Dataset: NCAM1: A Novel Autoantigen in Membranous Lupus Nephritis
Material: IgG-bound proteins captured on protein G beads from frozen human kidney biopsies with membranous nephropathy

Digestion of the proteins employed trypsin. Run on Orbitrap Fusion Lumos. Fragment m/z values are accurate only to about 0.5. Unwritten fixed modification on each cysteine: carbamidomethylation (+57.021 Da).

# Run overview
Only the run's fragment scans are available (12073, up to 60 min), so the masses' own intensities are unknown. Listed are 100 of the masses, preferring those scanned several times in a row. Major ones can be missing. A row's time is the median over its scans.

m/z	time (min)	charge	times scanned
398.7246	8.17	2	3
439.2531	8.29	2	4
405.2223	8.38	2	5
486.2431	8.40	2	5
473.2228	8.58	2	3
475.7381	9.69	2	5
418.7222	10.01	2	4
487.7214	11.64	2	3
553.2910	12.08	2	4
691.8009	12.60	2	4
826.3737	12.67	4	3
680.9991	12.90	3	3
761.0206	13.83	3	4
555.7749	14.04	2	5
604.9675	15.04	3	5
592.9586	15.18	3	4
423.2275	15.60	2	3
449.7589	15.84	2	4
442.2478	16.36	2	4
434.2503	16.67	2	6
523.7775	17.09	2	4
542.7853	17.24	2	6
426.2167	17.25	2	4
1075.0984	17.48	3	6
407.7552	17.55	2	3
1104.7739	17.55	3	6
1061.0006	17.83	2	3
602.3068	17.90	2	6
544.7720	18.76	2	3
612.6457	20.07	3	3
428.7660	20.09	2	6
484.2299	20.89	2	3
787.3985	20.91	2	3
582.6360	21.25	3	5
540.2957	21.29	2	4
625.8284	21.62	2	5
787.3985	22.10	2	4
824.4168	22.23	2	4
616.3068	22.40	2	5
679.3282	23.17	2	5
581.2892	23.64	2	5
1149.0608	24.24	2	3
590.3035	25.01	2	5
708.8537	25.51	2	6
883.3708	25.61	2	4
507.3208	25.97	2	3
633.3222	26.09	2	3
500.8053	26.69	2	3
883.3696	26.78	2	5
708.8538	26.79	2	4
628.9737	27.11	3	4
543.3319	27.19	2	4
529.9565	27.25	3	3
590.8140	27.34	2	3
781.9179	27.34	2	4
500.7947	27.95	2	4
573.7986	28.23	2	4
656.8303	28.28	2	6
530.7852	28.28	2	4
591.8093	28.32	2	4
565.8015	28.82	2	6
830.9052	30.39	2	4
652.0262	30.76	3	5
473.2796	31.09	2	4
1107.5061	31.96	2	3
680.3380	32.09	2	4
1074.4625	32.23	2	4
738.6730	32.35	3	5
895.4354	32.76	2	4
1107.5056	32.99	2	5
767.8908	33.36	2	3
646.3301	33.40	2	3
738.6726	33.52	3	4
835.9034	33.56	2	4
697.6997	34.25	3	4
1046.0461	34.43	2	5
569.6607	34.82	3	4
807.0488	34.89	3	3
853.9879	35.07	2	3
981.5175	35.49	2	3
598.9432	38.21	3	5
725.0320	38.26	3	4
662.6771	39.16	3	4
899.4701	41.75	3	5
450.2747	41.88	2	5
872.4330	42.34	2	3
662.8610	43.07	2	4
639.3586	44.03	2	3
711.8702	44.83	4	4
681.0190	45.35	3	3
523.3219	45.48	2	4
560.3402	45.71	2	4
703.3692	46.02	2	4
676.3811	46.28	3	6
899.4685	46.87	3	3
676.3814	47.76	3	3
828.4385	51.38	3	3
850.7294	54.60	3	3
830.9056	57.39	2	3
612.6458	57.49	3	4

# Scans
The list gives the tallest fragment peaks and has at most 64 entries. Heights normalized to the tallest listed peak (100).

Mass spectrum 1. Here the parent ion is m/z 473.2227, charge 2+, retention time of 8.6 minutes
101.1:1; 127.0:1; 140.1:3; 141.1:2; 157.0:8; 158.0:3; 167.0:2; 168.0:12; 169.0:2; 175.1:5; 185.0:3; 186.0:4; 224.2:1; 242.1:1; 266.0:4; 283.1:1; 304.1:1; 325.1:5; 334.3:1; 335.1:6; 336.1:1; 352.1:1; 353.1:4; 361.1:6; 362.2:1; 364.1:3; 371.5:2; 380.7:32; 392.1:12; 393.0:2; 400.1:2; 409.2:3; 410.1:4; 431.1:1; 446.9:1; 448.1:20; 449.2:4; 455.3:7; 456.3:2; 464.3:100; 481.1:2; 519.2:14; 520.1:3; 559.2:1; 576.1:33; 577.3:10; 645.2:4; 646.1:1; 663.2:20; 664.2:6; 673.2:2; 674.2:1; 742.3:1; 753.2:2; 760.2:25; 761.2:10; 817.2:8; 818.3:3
Putative peptide: QGPSGASGER
Posterior probability: 0.99
Competing matches: none close
From: Collagen alpha-1(I) chain (COL1A1, P02452)
Interpreted peaks: 157.0: y1-18; 168.0: b2-18; 175.1: y1; 186.0: b2; 266.0: b3-17; 304.1: y2; 353.1: b4-17; 361.1: y3; 362.2: y3 M+1; 380.7: y8^2; 410.1: b5-17; 448.1: y4; 449.2: y4 M+1; 464.3: parent-18^2; 519.2: y5; 520.1: y5 M+1; 576.1: y6; 577.3: y6 M+1; 645.2: y7-18; 646.1: y7-18 M+1; 663.2: y7; 664.2: y7 M+1; 760.2: y8; 761.2: y8 M+1; 817.2: y9; 818.3: y9 M+1

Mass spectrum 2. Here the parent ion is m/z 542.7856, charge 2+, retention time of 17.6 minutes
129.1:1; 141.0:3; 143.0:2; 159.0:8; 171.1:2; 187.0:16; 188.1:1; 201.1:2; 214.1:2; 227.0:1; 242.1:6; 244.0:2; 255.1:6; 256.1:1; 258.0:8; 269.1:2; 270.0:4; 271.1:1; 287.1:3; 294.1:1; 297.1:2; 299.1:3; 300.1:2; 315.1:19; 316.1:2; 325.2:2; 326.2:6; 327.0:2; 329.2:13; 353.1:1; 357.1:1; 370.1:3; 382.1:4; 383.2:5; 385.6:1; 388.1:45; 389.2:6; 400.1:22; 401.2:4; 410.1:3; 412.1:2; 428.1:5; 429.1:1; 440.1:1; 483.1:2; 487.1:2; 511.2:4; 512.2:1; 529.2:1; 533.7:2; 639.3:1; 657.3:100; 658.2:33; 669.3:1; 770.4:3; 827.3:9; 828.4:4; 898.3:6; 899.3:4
Putative peptide: GTVGPSGEPGVK
Posterior probability: 0.99
Competing matches: none close
From: Collagen alpha-1(XXVI) chain (COL26A1, Q96A83)
Interpreted peaks: 141.0: b2-18; 159.0: b2; 258.0: b3; 287.1: a4; 315.1: b4; 382.1: y4-18; 383.2: y4-17; 400.1: y4; 401.2: y4 M+1; 511.2: y5-18; 770.4: y8; 827.3: y9; 828.4: y9 M+1

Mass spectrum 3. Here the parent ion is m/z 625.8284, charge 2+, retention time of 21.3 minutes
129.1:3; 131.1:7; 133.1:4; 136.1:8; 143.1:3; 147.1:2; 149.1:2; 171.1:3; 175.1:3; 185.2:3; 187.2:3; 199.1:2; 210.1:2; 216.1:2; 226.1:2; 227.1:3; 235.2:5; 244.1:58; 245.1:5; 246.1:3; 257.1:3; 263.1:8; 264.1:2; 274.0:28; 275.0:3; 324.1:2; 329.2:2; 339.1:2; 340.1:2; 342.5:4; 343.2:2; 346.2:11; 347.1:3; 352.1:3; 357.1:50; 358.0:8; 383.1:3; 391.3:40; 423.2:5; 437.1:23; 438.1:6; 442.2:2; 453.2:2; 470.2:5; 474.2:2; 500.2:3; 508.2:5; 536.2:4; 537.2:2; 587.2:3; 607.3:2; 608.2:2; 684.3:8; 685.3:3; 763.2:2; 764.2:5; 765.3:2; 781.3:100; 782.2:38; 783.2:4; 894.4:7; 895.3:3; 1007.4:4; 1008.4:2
Putative peptide: DQLLPPSPNNR
Posterior probability: 0.99
Competing matches: none close
From: Collagen alpha-1(VI) chain (COL6A1, P12109)
Interpreted peaks: 175.1: y1; 226.1: b2-18; 227.1: b2-17; 244.1: b2; 329.2: a3; 339.1: b3-18; 357.1: b3; 358.0: b3 M+1; 391.3: y7^2; 453.2: b4-17; 470.2: b4; 500.2: y4; 587.2: y5; 684.3: y6; 685.3: y6 M+1; 764.2: y7-17; 765.3: y7-17 M+1; 781.3: y7; 782.2: y7 M+1; 894.4: y8; 895.3: y8 M+1

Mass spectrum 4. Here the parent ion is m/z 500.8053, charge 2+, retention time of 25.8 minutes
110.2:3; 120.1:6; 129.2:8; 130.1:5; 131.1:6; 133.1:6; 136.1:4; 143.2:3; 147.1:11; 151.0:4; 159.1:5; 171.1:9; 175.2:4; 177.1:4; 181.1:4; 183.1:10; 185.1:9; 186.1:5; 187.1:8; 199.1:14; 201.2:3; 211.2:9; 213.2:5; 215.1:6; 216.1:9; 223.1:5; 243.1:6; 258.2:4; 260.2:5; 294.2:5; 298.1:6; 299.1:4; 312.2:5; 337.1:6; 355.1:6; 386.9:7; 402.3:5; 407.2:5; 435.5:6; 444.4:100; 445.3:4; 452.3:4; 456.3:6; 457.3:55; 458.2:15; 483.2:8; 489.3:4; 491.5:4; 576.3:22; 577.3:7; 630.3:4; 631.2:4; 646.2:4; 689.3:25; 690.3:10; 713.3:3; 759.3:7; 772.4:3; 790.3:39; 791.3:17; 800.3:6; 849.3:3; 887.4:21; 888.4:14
Putative peptide: IPTISTQLK
Posterior probability: 0.99
Competing matches: none close
From: Vinculin (VCL, P18206)
Interpreted peaks: 129.2: y1-18; 147.1: y1; 183.1: a2; 211.2: b2; 243.1: y2-17; 260.2: y2; 294.2: b3-18; 312.2: b3; 407.2: b4-18; 444.4: y8^2; 489.3: y4; 576.3: y5; 577.3: y5 M+1; 689.3: y6; 690.3: y6 M+1; 772.4: y7-18; 790.3: y7; 791.3: y7 M+1; 887.4: y8; 888.4: y8 M+1

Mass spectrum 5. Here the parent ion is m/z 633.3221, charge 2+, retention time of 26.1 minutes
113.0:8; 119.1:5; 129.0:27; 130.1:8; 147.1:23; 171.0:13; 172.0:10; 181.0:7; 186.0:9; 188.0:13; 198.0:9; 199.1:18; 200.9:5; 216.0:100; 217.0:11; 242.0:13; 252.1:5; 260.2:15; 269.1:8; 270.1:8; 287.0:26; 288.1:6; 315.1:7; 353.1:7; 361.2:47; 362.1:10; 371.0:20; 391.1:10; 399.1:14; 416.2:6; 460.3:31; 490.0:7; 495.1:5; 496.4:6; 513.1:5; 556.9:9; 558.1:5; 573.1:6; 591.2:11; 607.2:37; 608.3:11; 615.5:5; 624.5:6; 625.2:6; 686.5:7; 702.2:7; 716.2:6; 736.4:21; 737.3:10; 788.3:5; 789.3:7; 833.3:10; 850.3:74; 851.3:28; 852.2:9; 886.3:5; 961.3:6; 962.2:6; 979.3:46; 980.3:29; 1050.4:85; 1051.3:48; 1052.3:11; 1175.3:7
Putative peptide: TNAENEFVTIK
Posterior probability: 0.99
Competing matches: none close
From: Keratin, type II cytoskeletal 1 (KRT1, P04264) (or a close relative), a common contaminant
Interpreted peaks: 129.0: y1-18; 147.1: y1; 188.0: a2; 198.0: b2-18; 199.1: b2-17; 216.0: b2; 242.0: y2-18; 260.2: y2; 269.1: b3-18; 270.1: b3-17; 287.0: b3; 361.2: y3; 362.1: y3 M+1; 399.1: b4-17; 416.2: b4; 460.3: y4; 513.1: b5-17; 607.2: y5; 608.3: y5 M+1; 736.4: y6; 737.3: y6 M+1; 788.3: b7-18; 789.3: b7-17; 833.3: y7-17; 850.3: y7; 851.3: y7 M+1; 961.3: y8-18; 979.3: y8; 980.3: y8 M+1; 1050.4: y9; 1051.3: y9 M+1

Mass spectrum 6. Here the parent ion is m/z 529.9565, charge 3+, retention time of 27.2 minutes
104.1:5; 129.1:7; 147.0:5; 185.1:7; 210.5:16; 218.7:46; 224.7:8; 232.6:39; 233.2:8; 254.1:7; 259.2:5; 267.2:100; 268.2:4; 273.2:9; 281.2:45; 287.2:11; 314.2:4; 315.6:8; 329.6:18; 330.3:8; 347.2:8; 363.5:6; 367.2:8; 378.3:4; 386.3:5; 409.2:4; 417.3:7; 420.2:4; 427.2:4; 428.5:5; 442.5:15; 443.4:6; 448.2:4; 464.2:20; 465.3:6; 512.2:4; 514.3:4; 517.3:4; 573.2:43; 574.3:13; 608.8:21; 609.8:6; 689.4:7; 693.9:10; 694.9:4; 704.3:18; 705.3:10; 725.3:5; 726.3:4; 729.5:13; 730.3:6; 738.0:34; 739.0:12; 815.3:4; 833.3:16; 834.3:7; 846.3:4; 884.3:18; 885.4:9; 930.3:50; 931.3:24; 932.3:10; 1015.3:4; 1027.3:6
Putative peptide: LPRPPPPEMPESLK
Posterior probability: 0.99
Competing matches: none close
From: Solute carrier family 25 member 3 (SLC25A3, Q00325)
Interpreted peaks: 129.1: y1-18; 147.0: y1; 232.6: b4^2; 281.2: b5^2; 287.2: y5^2; 329.6: b6^2; 347.2: y3; 367.2: b3; 378.3: b7^2; 417.3: y7^2; 442.5: b8^2; 464.2: b4; 465.3: b4 M+1; 514.3: y9^2; 573.2: y5; 574.3: y5 M+1; 689.4: y12^2; 704.3: y6; 705.3: y6 M+1; 738.0: y13^2; 815.3: y7-18; 833.3: y7; 834.3: y7 M+1; 884.3: b8; 885.4: b8 M+1; 930.3: y8; 931.3: y8 M+1; 1015.3: b9; 1027.3: y9

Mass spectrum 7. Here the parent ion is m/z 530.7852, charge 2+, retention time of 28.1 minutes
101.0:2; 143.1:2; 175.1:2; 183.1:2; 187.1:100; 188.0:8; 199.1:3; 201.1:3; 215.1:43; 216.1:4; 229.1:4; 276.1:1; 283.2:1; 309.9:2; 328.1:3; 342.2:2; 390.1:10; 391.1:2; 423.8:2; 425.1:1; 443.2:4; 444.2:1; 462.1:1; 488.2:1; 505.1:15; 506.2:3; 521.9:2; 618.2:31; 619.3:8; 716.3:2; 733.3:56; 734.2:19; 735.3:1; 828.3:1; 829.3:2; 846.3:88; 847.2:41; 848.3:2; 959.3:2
Putative peptide: TLLDIDNTR
Posterior probability: 0.99
Competing matches: none close
From: Keratin, type I cytoskeletal 9 (KRT9, P35527) (or a close relative), a common contaminant
Interpreted peaks: 175.1: y1; 187.1: a2; 215.1: b2; 276.1: y2; 328.1: b3; 390.1: y3; 391.1: y3 M+1; 423.8: y7^2; 443.2: b4; 444.2: b4 M+1; 505.1: y4; 506.2: y4 M+1; 618.2: y5; 619.3: y5 M+1; 733.3: y6; 734.2: y6 M+1; 846.3: y7; 847.2: y7 M+1

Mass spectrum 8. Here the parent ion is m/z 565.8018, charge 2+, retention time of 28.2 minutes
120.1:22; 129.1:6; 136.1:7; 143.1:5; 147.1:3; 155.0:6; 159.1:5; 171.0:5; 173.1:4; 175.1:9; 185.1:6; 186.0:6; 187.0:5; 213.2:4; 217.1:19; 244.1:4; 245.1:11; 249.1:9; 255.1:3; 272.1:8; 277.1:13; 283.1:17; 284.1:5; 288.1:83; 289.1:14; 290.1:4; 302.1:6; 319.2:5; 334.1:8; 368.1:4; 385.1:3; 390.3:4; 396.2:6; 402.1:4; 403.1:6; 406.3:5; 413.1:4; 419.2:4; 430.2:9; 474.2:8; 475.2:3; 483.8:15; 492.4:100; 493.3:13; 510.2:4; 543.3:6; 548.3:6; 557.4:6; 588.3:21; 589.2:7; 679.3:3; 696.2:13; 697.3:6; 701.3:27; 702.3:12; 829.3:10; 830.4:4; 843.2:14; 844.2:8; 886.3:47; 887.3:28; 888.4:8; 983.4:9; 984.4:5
Putative peptide: FPGQLNADLR
Posterior probability: 0.99
Competing matches: none close
From: Tubulin beta-4B chain (TUBB4B, P68371) (or a close relative)
Interpreted peaks: 175.1: y1; 217.1: a2; 245.1: b2; 288.1: y2; 302.1: b3; 385.1: y3-18; 402.1: a4; 403.1: y3; 413.1: b4-17; 430.2: b4; 474.2: y4; 475.2: y4 M+1; 492.4: y9^2; 543.3: b5; 588.3: y5; 589.2: y5 M+1; 701.3: y6; 702.3: y6 M+1; 829.3: y7; 830.4: y7 M+1; 843.2: b8; 844.2: b8 M+1; 886.3: y8; 887.3: y8 M+1; 983.4: y9; 984.4: y9 M+1

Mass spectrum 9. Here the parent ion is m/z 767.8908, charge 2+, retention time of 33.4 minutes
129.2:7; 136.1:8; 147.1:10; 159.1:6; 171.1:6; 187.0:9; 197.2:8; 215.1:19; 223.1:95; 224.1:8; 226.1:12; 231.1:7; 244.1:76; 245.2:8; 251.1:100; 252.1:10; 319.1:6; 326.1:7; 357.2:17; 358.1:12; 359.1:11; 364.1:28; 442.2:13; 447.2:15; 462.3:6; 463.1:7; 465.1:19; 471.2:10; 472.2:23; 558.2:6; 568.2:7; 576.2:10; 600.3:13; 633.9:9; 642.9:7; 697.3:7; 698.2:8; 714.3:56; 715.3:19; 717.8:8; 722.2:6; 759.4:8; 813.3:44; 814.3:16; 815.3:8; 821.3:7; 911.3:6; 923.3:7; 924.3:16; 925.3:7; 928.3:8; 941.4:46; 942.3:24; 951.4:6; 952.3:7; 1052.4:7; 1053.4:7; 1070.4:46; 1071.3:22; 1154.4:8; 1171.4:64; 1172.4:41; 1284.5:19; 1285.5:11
Putative peptide: SYLTEQVNQDLPK
Posterior probability: 0.99
Competing matches: none close
From: Phosphoenolpyruvate carboxykinase [GTP], mitochondrial (PCK2, Q16822)
Interpreted peaks: 136.1: Y immonium; 147.1: y1; 223.1: a2; 226.1: y2-18; 244.1: y2; 251.1: b2; 357.2: y3; 364.1: b3; 447.2: b4-18; 462.3: y8-18^2; 465.1: b4; 471.2: y8^2; 472.2: y4; 576.2: b5-18; 600.3: y5; 633.9: y11-18^2; 642.9: y11^2; 697.3: y6-17; 714.3: y6; 715.3: y6 M+1; 722.2: b6; 813.3: y7; 814.3: y7 M+1; 821.3: b7; 923.3: y8-18; 924.3: y8-17; 925.3: y8-17 M+1; 941.4: y8; 942.3: y8 M+1; 1052.4: y9-18; 1053.4: y9-17; 1070.4: y9; 1071.3: y9 M+1; 1154.4: y10-17; 1171.4: y10; 1172.4: y10 M+1; 1284.5: y11; 1285.5: y11 M+1

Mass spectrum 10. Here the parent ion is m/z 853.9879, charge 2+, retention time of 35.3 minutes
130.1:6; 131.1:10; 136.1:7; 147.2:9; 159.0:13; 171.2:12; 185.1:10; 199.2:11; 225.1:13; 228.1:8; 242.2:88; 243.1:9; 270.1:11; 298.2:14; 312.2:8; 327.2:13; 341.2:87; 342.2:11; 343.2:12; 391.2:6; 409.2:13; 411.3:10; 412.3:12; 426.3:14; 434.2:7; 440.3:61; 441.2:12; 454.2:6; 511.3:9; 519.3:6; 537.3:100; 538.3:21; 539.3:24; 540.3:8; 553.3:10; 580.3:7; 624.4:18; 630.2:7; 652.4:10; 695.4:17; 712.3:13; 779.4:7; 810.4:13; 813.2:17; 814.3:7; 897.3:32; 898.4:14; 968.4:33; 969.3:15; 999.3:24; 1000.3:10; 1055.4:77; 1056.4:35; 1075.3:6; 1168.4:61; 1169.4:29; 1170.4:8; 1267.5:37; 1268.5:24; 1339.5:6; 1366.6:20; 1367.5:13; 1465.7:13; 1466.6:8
Putative peptide: IQVVVLSASDASPPPVK
Posterior probability: 0.99
Competing matches: none close
From: Basement membrane-specific heparan sulfate proteoglycan core protein (HSPG2, P98160)
Interpreted peaks: 130.1: y1-17; 147.2: y1; 225.1: b2-17; 228.1: y2-18; 242.2: b2; 341.2: b3; 343.2: y3; 412.3: a4; 440.3: y4 or b4; 511.3: a5; 537.3: y5; 538.3: y5 M+1; 539.3: b5; 540.3: b5 M+1; 624.4: y6 or a6; 652.4: b6; 695.4: y7; 810.4: y8 or b8; 897.3: y9; 898.4: y9 M+1; 968.4: y10; 969.3: y10 M+1; 1055.4: y11; 1056.4: y11 M+1; 1168.4: y12; 1169.4: y12 M+1; 1267.5: y13; 1268.5: y13 M+1; 1366.6: y14; 1367.5: y14 M+1; 1465.7: y15; 1466.6: y15 M+1

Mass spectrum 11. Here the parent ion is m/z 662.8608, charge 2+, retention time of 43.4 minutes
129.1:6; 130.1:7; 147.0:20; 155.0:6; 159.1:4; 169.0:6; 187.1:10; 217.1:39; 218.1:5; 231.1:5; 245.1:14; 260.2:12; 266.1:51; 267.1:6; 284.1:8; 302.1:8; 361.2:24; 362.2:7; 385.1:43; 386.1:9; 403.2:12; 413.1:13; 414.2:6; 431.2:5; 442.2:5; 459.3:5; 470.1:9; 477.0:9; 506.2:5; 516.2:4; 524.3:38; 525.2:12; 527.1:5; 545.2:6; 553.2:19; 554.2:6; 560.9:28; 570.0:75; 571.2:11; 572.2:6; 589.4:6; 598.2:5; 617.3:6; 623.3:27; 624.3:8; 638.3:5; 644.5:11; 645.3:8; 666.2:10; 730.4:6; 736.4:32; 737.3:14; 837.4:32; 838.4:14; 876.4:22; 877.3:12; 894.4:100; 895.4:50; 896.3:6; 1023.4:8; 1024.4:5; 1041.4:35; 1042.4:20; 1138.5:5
Putative peptide: EGPFGTLVYTIK
Posterior probability: 0.99
Competing matches: none close
From: Metalloproteinase inhibitor 3 (TIMP3, P35625)
Interpreted peaks: 129.1: y1-18; 130.1: y1-17; 147.0: y1; 159.1: a2; 169.0: b2-18; 187.1: b2; 260.2: y2; 266.1: b3-18; 284.1: b3; 361.2: y3; 362.2: y3 M+1; 403.2: a4; 413.1: b4-18; 431.2: b4; 470.1: b5-18; 506.2: y4-18; 524.3: y4; 525.2: y4 M+1; 560.9: y10-18^2; 570.0: y10^2; 598.2: y11^2; 623.3: y5; 624.3: y5 M+1; 736.4: y6; 737.3: y6 M+1; 837.4: y7; 838.4: y7 M+1; 876.4: y8-18; 877.3: y8-18 M+1; 894.4: y8; 895.4: y8 M+1; 1041.4: y9; 1042.4: y9 M+1; 1138.5: y10

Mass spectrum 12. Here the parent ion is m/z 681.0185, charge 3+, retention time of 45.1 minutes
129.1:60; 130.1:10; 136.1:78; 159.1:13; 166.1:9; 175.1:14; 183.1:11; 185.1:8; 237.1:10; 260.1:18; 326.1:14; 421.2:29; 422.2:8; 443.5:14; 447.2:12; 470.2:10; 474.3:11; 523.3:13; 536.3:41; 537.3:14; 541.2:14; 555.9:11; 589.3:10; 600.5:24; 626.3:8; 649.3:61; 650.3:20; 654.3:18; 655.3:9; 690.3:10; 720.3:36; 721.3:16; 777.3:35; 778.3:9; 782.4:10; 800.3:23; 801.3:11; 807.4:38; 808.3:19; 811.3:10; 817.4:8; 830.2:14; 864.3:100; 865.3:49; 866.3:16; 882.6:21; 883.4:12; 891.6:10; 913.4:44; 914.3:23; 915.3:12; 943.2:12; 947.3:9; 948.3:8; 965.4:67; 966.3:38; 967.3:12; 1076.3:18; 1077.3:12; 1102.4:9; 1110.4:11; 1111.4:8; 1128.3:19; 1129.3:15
Putative peptide: MKPLDGSALYTGSALDFVR
Posterior probability: 0.99
Competing matches: none close
From: Collagen alpha-3(VI) chain (COL6A3, P12111)
Interpreted peaks: 136.1: Y immonium; 175.1: y1; 260.1: b2; 421.2: y3; 422.2: y3 M+1; 470.2: b4; 474.3: y9-18^2; 536.3: y4; 537.3: y4 M+1; 589.3: b11^2; 649.3: y5; 650.3: y5 M+1; 720.3: y6; 721.3: y6 M+1; 777.3: y15-18^2; 782.4: b8-18; 800.3: b8; 801.3: b8 M+1; 807.4: y7; 808.3: y7 M+1; 811.3: b16^2; 864.3: y8; 865.3: y8 M+1; 891.6: y17^2; 913.4: b9; 914.3: b9 M+1; 965.4: y9; 966.3: y9 M+1; 1128.3: y10; 1129.3: y10 M+1

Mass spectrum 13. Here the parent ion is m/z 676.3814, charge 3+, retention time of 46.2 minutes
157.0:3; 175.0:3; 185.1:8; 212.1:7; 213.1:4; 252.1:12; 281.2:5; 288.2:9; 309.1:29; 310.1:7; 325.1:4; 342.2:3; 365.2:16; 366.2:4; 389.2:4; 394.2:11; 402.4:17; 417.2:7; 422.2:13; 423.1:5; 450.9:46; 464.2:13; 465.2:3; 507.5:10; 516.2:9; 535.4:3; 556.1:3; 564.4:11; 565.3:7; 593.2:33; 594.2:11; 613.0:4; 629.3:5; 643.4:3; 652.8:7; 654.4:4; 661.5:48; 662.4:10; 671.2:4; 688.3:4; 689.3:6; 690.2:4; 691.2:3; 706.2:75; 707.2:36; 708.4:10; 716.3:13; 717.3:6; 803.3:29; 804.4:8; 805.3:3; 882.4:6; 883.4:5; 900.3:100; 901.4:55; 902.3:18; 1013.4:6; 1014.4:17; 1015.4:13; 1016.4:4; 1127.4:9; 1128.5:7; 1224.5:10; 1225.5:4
Putative peptide: NHLVEIPPNLPSSLVELR
Posterior probability: 0.99
Competing matches: none close
From: Biglycan (BGN, P21810)
Interpreted peaks: 157.0: y1-18; 175.0: y1; 252.1: b2; 288.2: y2; 365.2: b3; 366.2: b3 M+1; 402.4: y7^2 or b7^2; 417.2: y3; 450.9: b8^2 or y8^2; 464.2: b4; 465.2: b4 M+1; 507.5: y9^2 or b9^2; 516.2: y4; 564.4: y10^2 or b10^2; 593.2: b5; 594.2: b5 M+1; 629.3: y5; 661.5: y12^2; 688.3: b6-18; 689.3: b6-17; 690.2: b6-17 M+1; 706.2: b6; 707.2: b6 M+1; 716.3: y6; 717.3: y6 M+1; 803.3: y7 or b7; 900.3: y8 or b8; 1013.4: y9; 1014.4: b9; 1015.4: b9 M+1; 1127.4: b10 or y10; 1224.5: y11 or b11

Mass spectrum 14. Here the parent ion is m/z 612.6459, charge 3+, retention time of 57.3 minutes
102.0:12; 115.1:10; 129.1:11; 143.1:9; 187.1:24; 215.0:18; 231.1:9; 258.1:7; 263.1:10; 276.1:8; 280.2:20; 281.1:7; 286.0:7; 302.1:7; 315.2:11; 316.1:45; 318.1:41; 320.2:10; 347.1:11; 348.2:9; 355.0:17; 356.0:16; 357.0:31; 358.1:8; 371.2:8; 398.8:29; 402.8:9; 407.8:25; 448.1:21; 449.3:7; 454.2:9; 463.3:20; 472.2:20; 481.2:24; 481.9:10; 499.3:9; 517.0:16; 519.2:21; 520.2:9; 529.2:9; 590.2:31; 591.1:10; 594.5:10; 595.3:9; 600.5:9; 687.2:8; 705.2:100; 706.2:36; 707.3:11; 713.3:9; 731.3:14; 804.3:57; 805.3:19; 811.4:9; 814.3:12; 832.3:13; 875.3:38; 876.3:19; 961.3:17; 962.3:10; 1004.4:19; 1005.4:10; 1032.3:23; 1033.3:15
Putative peptide: TLKGETTTEAVDAATAEK
Posterior probability: 0.99
Competing matches: none close
From: Immunoglobulin G-binding protein G (spg, P06654, Streptococcus sp.), a common contaminant
Interpreted peaks: 187.1: a2; 215.0: b2; 258.1: y2-18; 276.1: y2; 315.2: a3; 316.1: b6^2; 347.1: y3; 402.8: y8^2; 448.1: y4; 449.3: y4 M+1; 472.2: b9-18^2; 481.2: b9^2; 517.0: b10^2; 519.2: y5; 520.2: y5 M+1; 529.2: b5; 590.2: y6; 591.1: y6 M+1; 687.2: y7-18; 705.2: y7; 706.2: y7 M+1; 713.3: b7-18; 731.3: b7; 804.3: y8; 805.3: y8 M+1; 811.4: y16^2; 814.3: b8-18; 832.3: b8; 875.3: y9; 876.3: y9 M+1; 961.3: b9; 962.3: b9 M+1; 1004.4: y10; 1005.4: y10 M+1

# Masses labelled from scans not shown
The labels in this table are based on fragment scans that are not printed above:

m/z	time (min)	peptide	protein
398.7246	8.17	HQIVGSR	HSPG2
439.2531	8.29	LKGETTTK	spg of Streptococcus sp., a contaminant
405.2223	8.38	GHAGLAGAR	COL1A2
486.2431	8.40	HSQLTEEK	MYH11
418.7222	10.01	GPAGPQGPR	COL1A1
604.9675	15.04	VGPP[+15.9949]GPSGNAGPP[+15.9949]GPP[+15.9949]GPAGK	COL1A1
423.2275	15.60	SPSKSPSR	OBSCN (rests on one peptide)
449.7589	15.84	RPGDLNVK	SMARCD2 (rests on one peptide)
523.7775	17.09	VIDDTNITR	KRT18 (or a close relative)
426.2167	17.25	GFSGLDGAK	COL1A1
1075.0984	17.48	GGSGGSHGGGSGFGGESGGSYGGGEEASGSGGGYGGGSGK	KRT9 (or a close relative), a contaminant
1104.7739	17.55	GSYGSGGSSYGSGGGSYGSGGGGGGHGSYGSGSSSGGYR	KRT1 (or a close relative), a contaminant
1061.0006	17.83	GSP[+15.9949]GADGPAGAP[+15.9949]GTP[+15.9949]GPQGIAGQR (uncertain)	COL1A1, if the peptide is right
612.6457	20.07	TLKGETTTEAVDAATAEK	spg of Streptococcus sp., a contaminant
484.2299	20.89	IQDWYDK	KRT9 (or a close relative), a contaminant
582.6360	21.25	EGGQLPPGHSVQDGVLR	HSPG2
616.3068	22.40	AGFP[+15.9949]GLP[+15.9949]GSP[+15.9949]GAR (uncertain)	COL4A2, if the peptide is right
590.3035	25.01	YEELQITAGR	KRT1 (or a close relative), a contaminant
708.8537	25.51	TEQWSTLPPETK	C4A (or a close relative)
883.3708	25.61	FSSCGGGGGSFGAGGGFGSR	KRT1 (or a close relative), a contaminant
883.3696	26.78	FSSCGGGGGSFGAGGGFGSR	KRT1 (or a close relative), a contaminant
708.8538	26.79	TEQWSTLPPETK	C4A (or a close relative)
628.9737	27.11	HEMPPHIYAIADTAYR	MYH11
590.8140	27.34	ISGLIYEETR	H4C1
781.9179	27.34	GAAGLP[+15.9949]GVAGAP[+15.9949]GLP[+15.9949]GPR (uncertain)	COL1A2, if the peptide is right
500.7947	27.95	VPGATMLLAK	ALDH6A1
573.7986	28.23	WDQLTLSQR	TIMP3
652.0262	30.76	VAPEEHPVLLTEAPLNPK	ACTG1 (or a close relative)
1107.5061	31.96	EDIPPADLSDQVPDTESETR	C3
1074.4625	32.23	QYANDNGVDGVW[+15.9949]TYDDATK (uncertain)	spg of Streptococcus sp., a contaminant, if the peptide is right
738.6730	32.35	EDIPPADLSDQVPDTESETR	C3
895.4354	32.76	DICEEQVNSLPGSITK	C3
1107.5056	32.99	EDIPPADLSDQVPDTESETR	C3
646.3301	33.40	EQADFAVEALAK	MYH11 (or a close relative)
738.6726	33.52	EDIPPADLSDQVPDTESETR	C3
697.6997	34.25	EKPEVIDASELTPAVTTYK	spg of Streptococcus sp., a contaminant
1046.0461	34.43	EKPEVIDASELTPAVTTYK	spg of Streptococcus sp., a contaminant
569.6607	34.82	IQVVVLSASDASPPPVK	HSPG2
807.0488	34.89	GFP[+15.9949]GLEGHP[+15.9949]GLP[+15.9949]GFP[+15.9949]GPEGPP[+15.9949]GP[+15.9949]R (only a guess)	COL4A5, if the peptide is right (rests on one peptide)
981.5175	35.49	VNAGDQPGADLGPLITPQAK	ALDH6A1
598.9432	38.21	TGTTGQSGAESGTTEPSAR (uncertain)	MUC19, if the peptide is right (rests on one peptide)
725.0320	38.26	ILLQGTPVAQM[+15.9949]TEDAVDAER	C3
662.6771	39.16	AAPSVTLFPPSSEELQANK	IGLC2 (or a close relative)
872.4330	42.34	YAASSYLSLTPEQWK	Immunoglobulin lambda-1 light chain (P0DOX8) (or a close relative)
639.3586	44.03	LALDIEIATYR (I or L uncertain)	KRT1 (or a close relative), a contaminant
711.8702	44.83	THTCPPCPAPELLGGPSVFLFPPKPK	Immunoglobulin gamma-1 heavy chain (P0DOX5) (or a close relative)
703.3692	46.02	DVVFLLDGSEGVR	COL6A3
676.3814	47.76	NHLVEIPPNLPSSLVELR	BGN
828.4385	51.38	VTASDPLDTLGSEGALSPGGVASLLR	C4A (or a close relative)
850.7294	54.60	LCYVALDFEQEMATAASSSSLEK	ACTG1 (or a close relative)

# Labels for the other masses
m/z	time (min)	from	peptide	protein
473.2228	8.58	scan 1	QGPSGASGER	COL1A1
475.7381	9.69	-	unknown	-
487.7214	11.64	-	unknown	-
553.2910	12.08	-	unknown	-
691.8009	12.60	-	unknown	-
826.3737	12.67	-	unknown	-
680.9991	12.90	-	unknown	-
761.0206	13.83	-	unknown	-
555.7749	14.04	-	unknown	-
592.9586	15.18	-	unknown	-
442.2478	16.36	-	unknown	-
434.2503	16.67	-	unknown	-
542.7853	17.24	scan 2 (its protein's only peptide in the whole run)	GTVGPSGEPGVK	COL26A1 (rests on one peptide)
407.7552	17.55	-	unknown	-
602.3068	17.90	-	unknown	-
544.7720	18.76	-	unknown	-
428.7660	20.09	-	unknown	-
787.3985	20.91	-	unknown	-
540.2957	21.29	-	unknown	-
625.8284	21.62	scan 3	DQLLPPSPNNR	COL6A1
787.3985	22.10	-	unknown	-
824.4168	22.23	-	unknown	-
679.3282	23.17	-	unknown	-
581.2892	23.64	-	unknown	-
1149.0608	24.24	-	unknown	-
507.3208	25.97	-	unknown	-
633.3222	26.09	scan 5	TNAENEFVTIK	KRT1 (or a close relative), a contaminant
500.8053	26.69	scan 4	IPTISTQLK	VCL
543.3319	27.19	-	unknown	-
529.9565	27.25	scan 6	LPRPPPPEMPESLK	SLC25A3
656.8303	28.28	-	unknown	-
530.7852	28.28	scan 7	TLLDIDNTR	KRT9 (or a close relative), a contaminant
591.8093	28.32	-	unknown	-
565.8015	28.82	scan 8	FPGQLNADLR	TUBB4B (or a close relative)
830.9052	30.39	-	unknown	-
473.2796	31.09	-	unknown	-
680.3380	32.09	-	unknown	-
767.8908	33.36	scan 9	SYLTEQVNQDLPK	PCK2
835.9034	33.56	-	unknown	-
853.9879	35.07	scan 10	IQVVVLSASDASPPPVK	HSPG2
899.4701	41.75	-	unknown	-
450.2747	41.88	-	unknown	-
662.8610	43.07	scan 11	EGPFGTLVYTIK	TIMP3
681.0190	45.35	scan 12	MKPLDGSALYTGSALDFVR	COL6A3
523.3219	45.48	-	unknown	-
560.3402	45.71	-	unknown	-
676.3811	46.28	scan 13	NHLVEIPPNLPSSLVELR	BGN
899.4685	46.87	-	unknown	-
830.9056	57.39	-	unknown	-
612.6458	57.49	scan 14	TLKGETTTEAVDAATAEK	spg of Streptococcus sp., a contaminant

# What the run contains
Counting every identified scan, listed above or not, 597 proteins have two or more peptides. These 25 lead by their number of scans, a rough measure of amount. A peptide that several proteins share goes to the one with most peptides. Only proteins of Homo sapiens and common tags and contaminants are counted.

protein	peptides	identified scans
Basement membrane-specific heparan sulfate proteoglycan core protein (HSPG2, P98160)	150	272
Myosin-11 (MYH11, P35749)	112	206
Collagen alpha-3(VI) chain (COL6A3, P12111)	109	184
Immunoglobulin G-binding protein G (spg, P06654, Streptococcus sp.), a common contaminant	29	146
Myosin-9 (MYH9, P35579)	80	127
Fibrillin-1 (FBN1, P35555)	73	126
Laminin subunit alpha-5 (LAMA5, O15230)	81	116
Keratin, type II cytoskeletal 1 (KRT1, P04264), a common contaminant	40	109
Filamin-A (FLNA, P21333)	77	104
Complement C3 (C3, P01024)	40	103
Keratin, type I cytoskeletal 9 (KRT9, P35527), a common contaminant	41	102
Plectin (PLEC, Q15149)	92	97
Trypsin (P00761, Sus scrofa), a common contaminant	18	96
Laminin subunit beta-2 (LAMB2, P55268)	55	80
Collagen alpha-1(I) chain (COL1A1, P02452)	27	74
Talin-1 (TLN1, Q9Y490)	54	68
Collagen alpha-1(VI) chain (COL6A1, P12109)	35	68
Myosin-10 (MYH10, P35580)	49	66
Laminin subunit gamma-1 (LAMC1, P11047)	42	65
Actin, cytoplasmic 2 (ACTG1, P63261)	20	65
Collagen alpha-2(IV) chain (COL4A2, P08572)	26	63
Alpha-actinin-4 (ACTN4, O43707)	41	60
Complement C4-A (C4A, P0C0L4)	23	59
Fibronectin (FN1, P02751)	41	55
Spectrin alpha chain, non-erythrocytic 1 (SPTAN1, Q13813)	53	54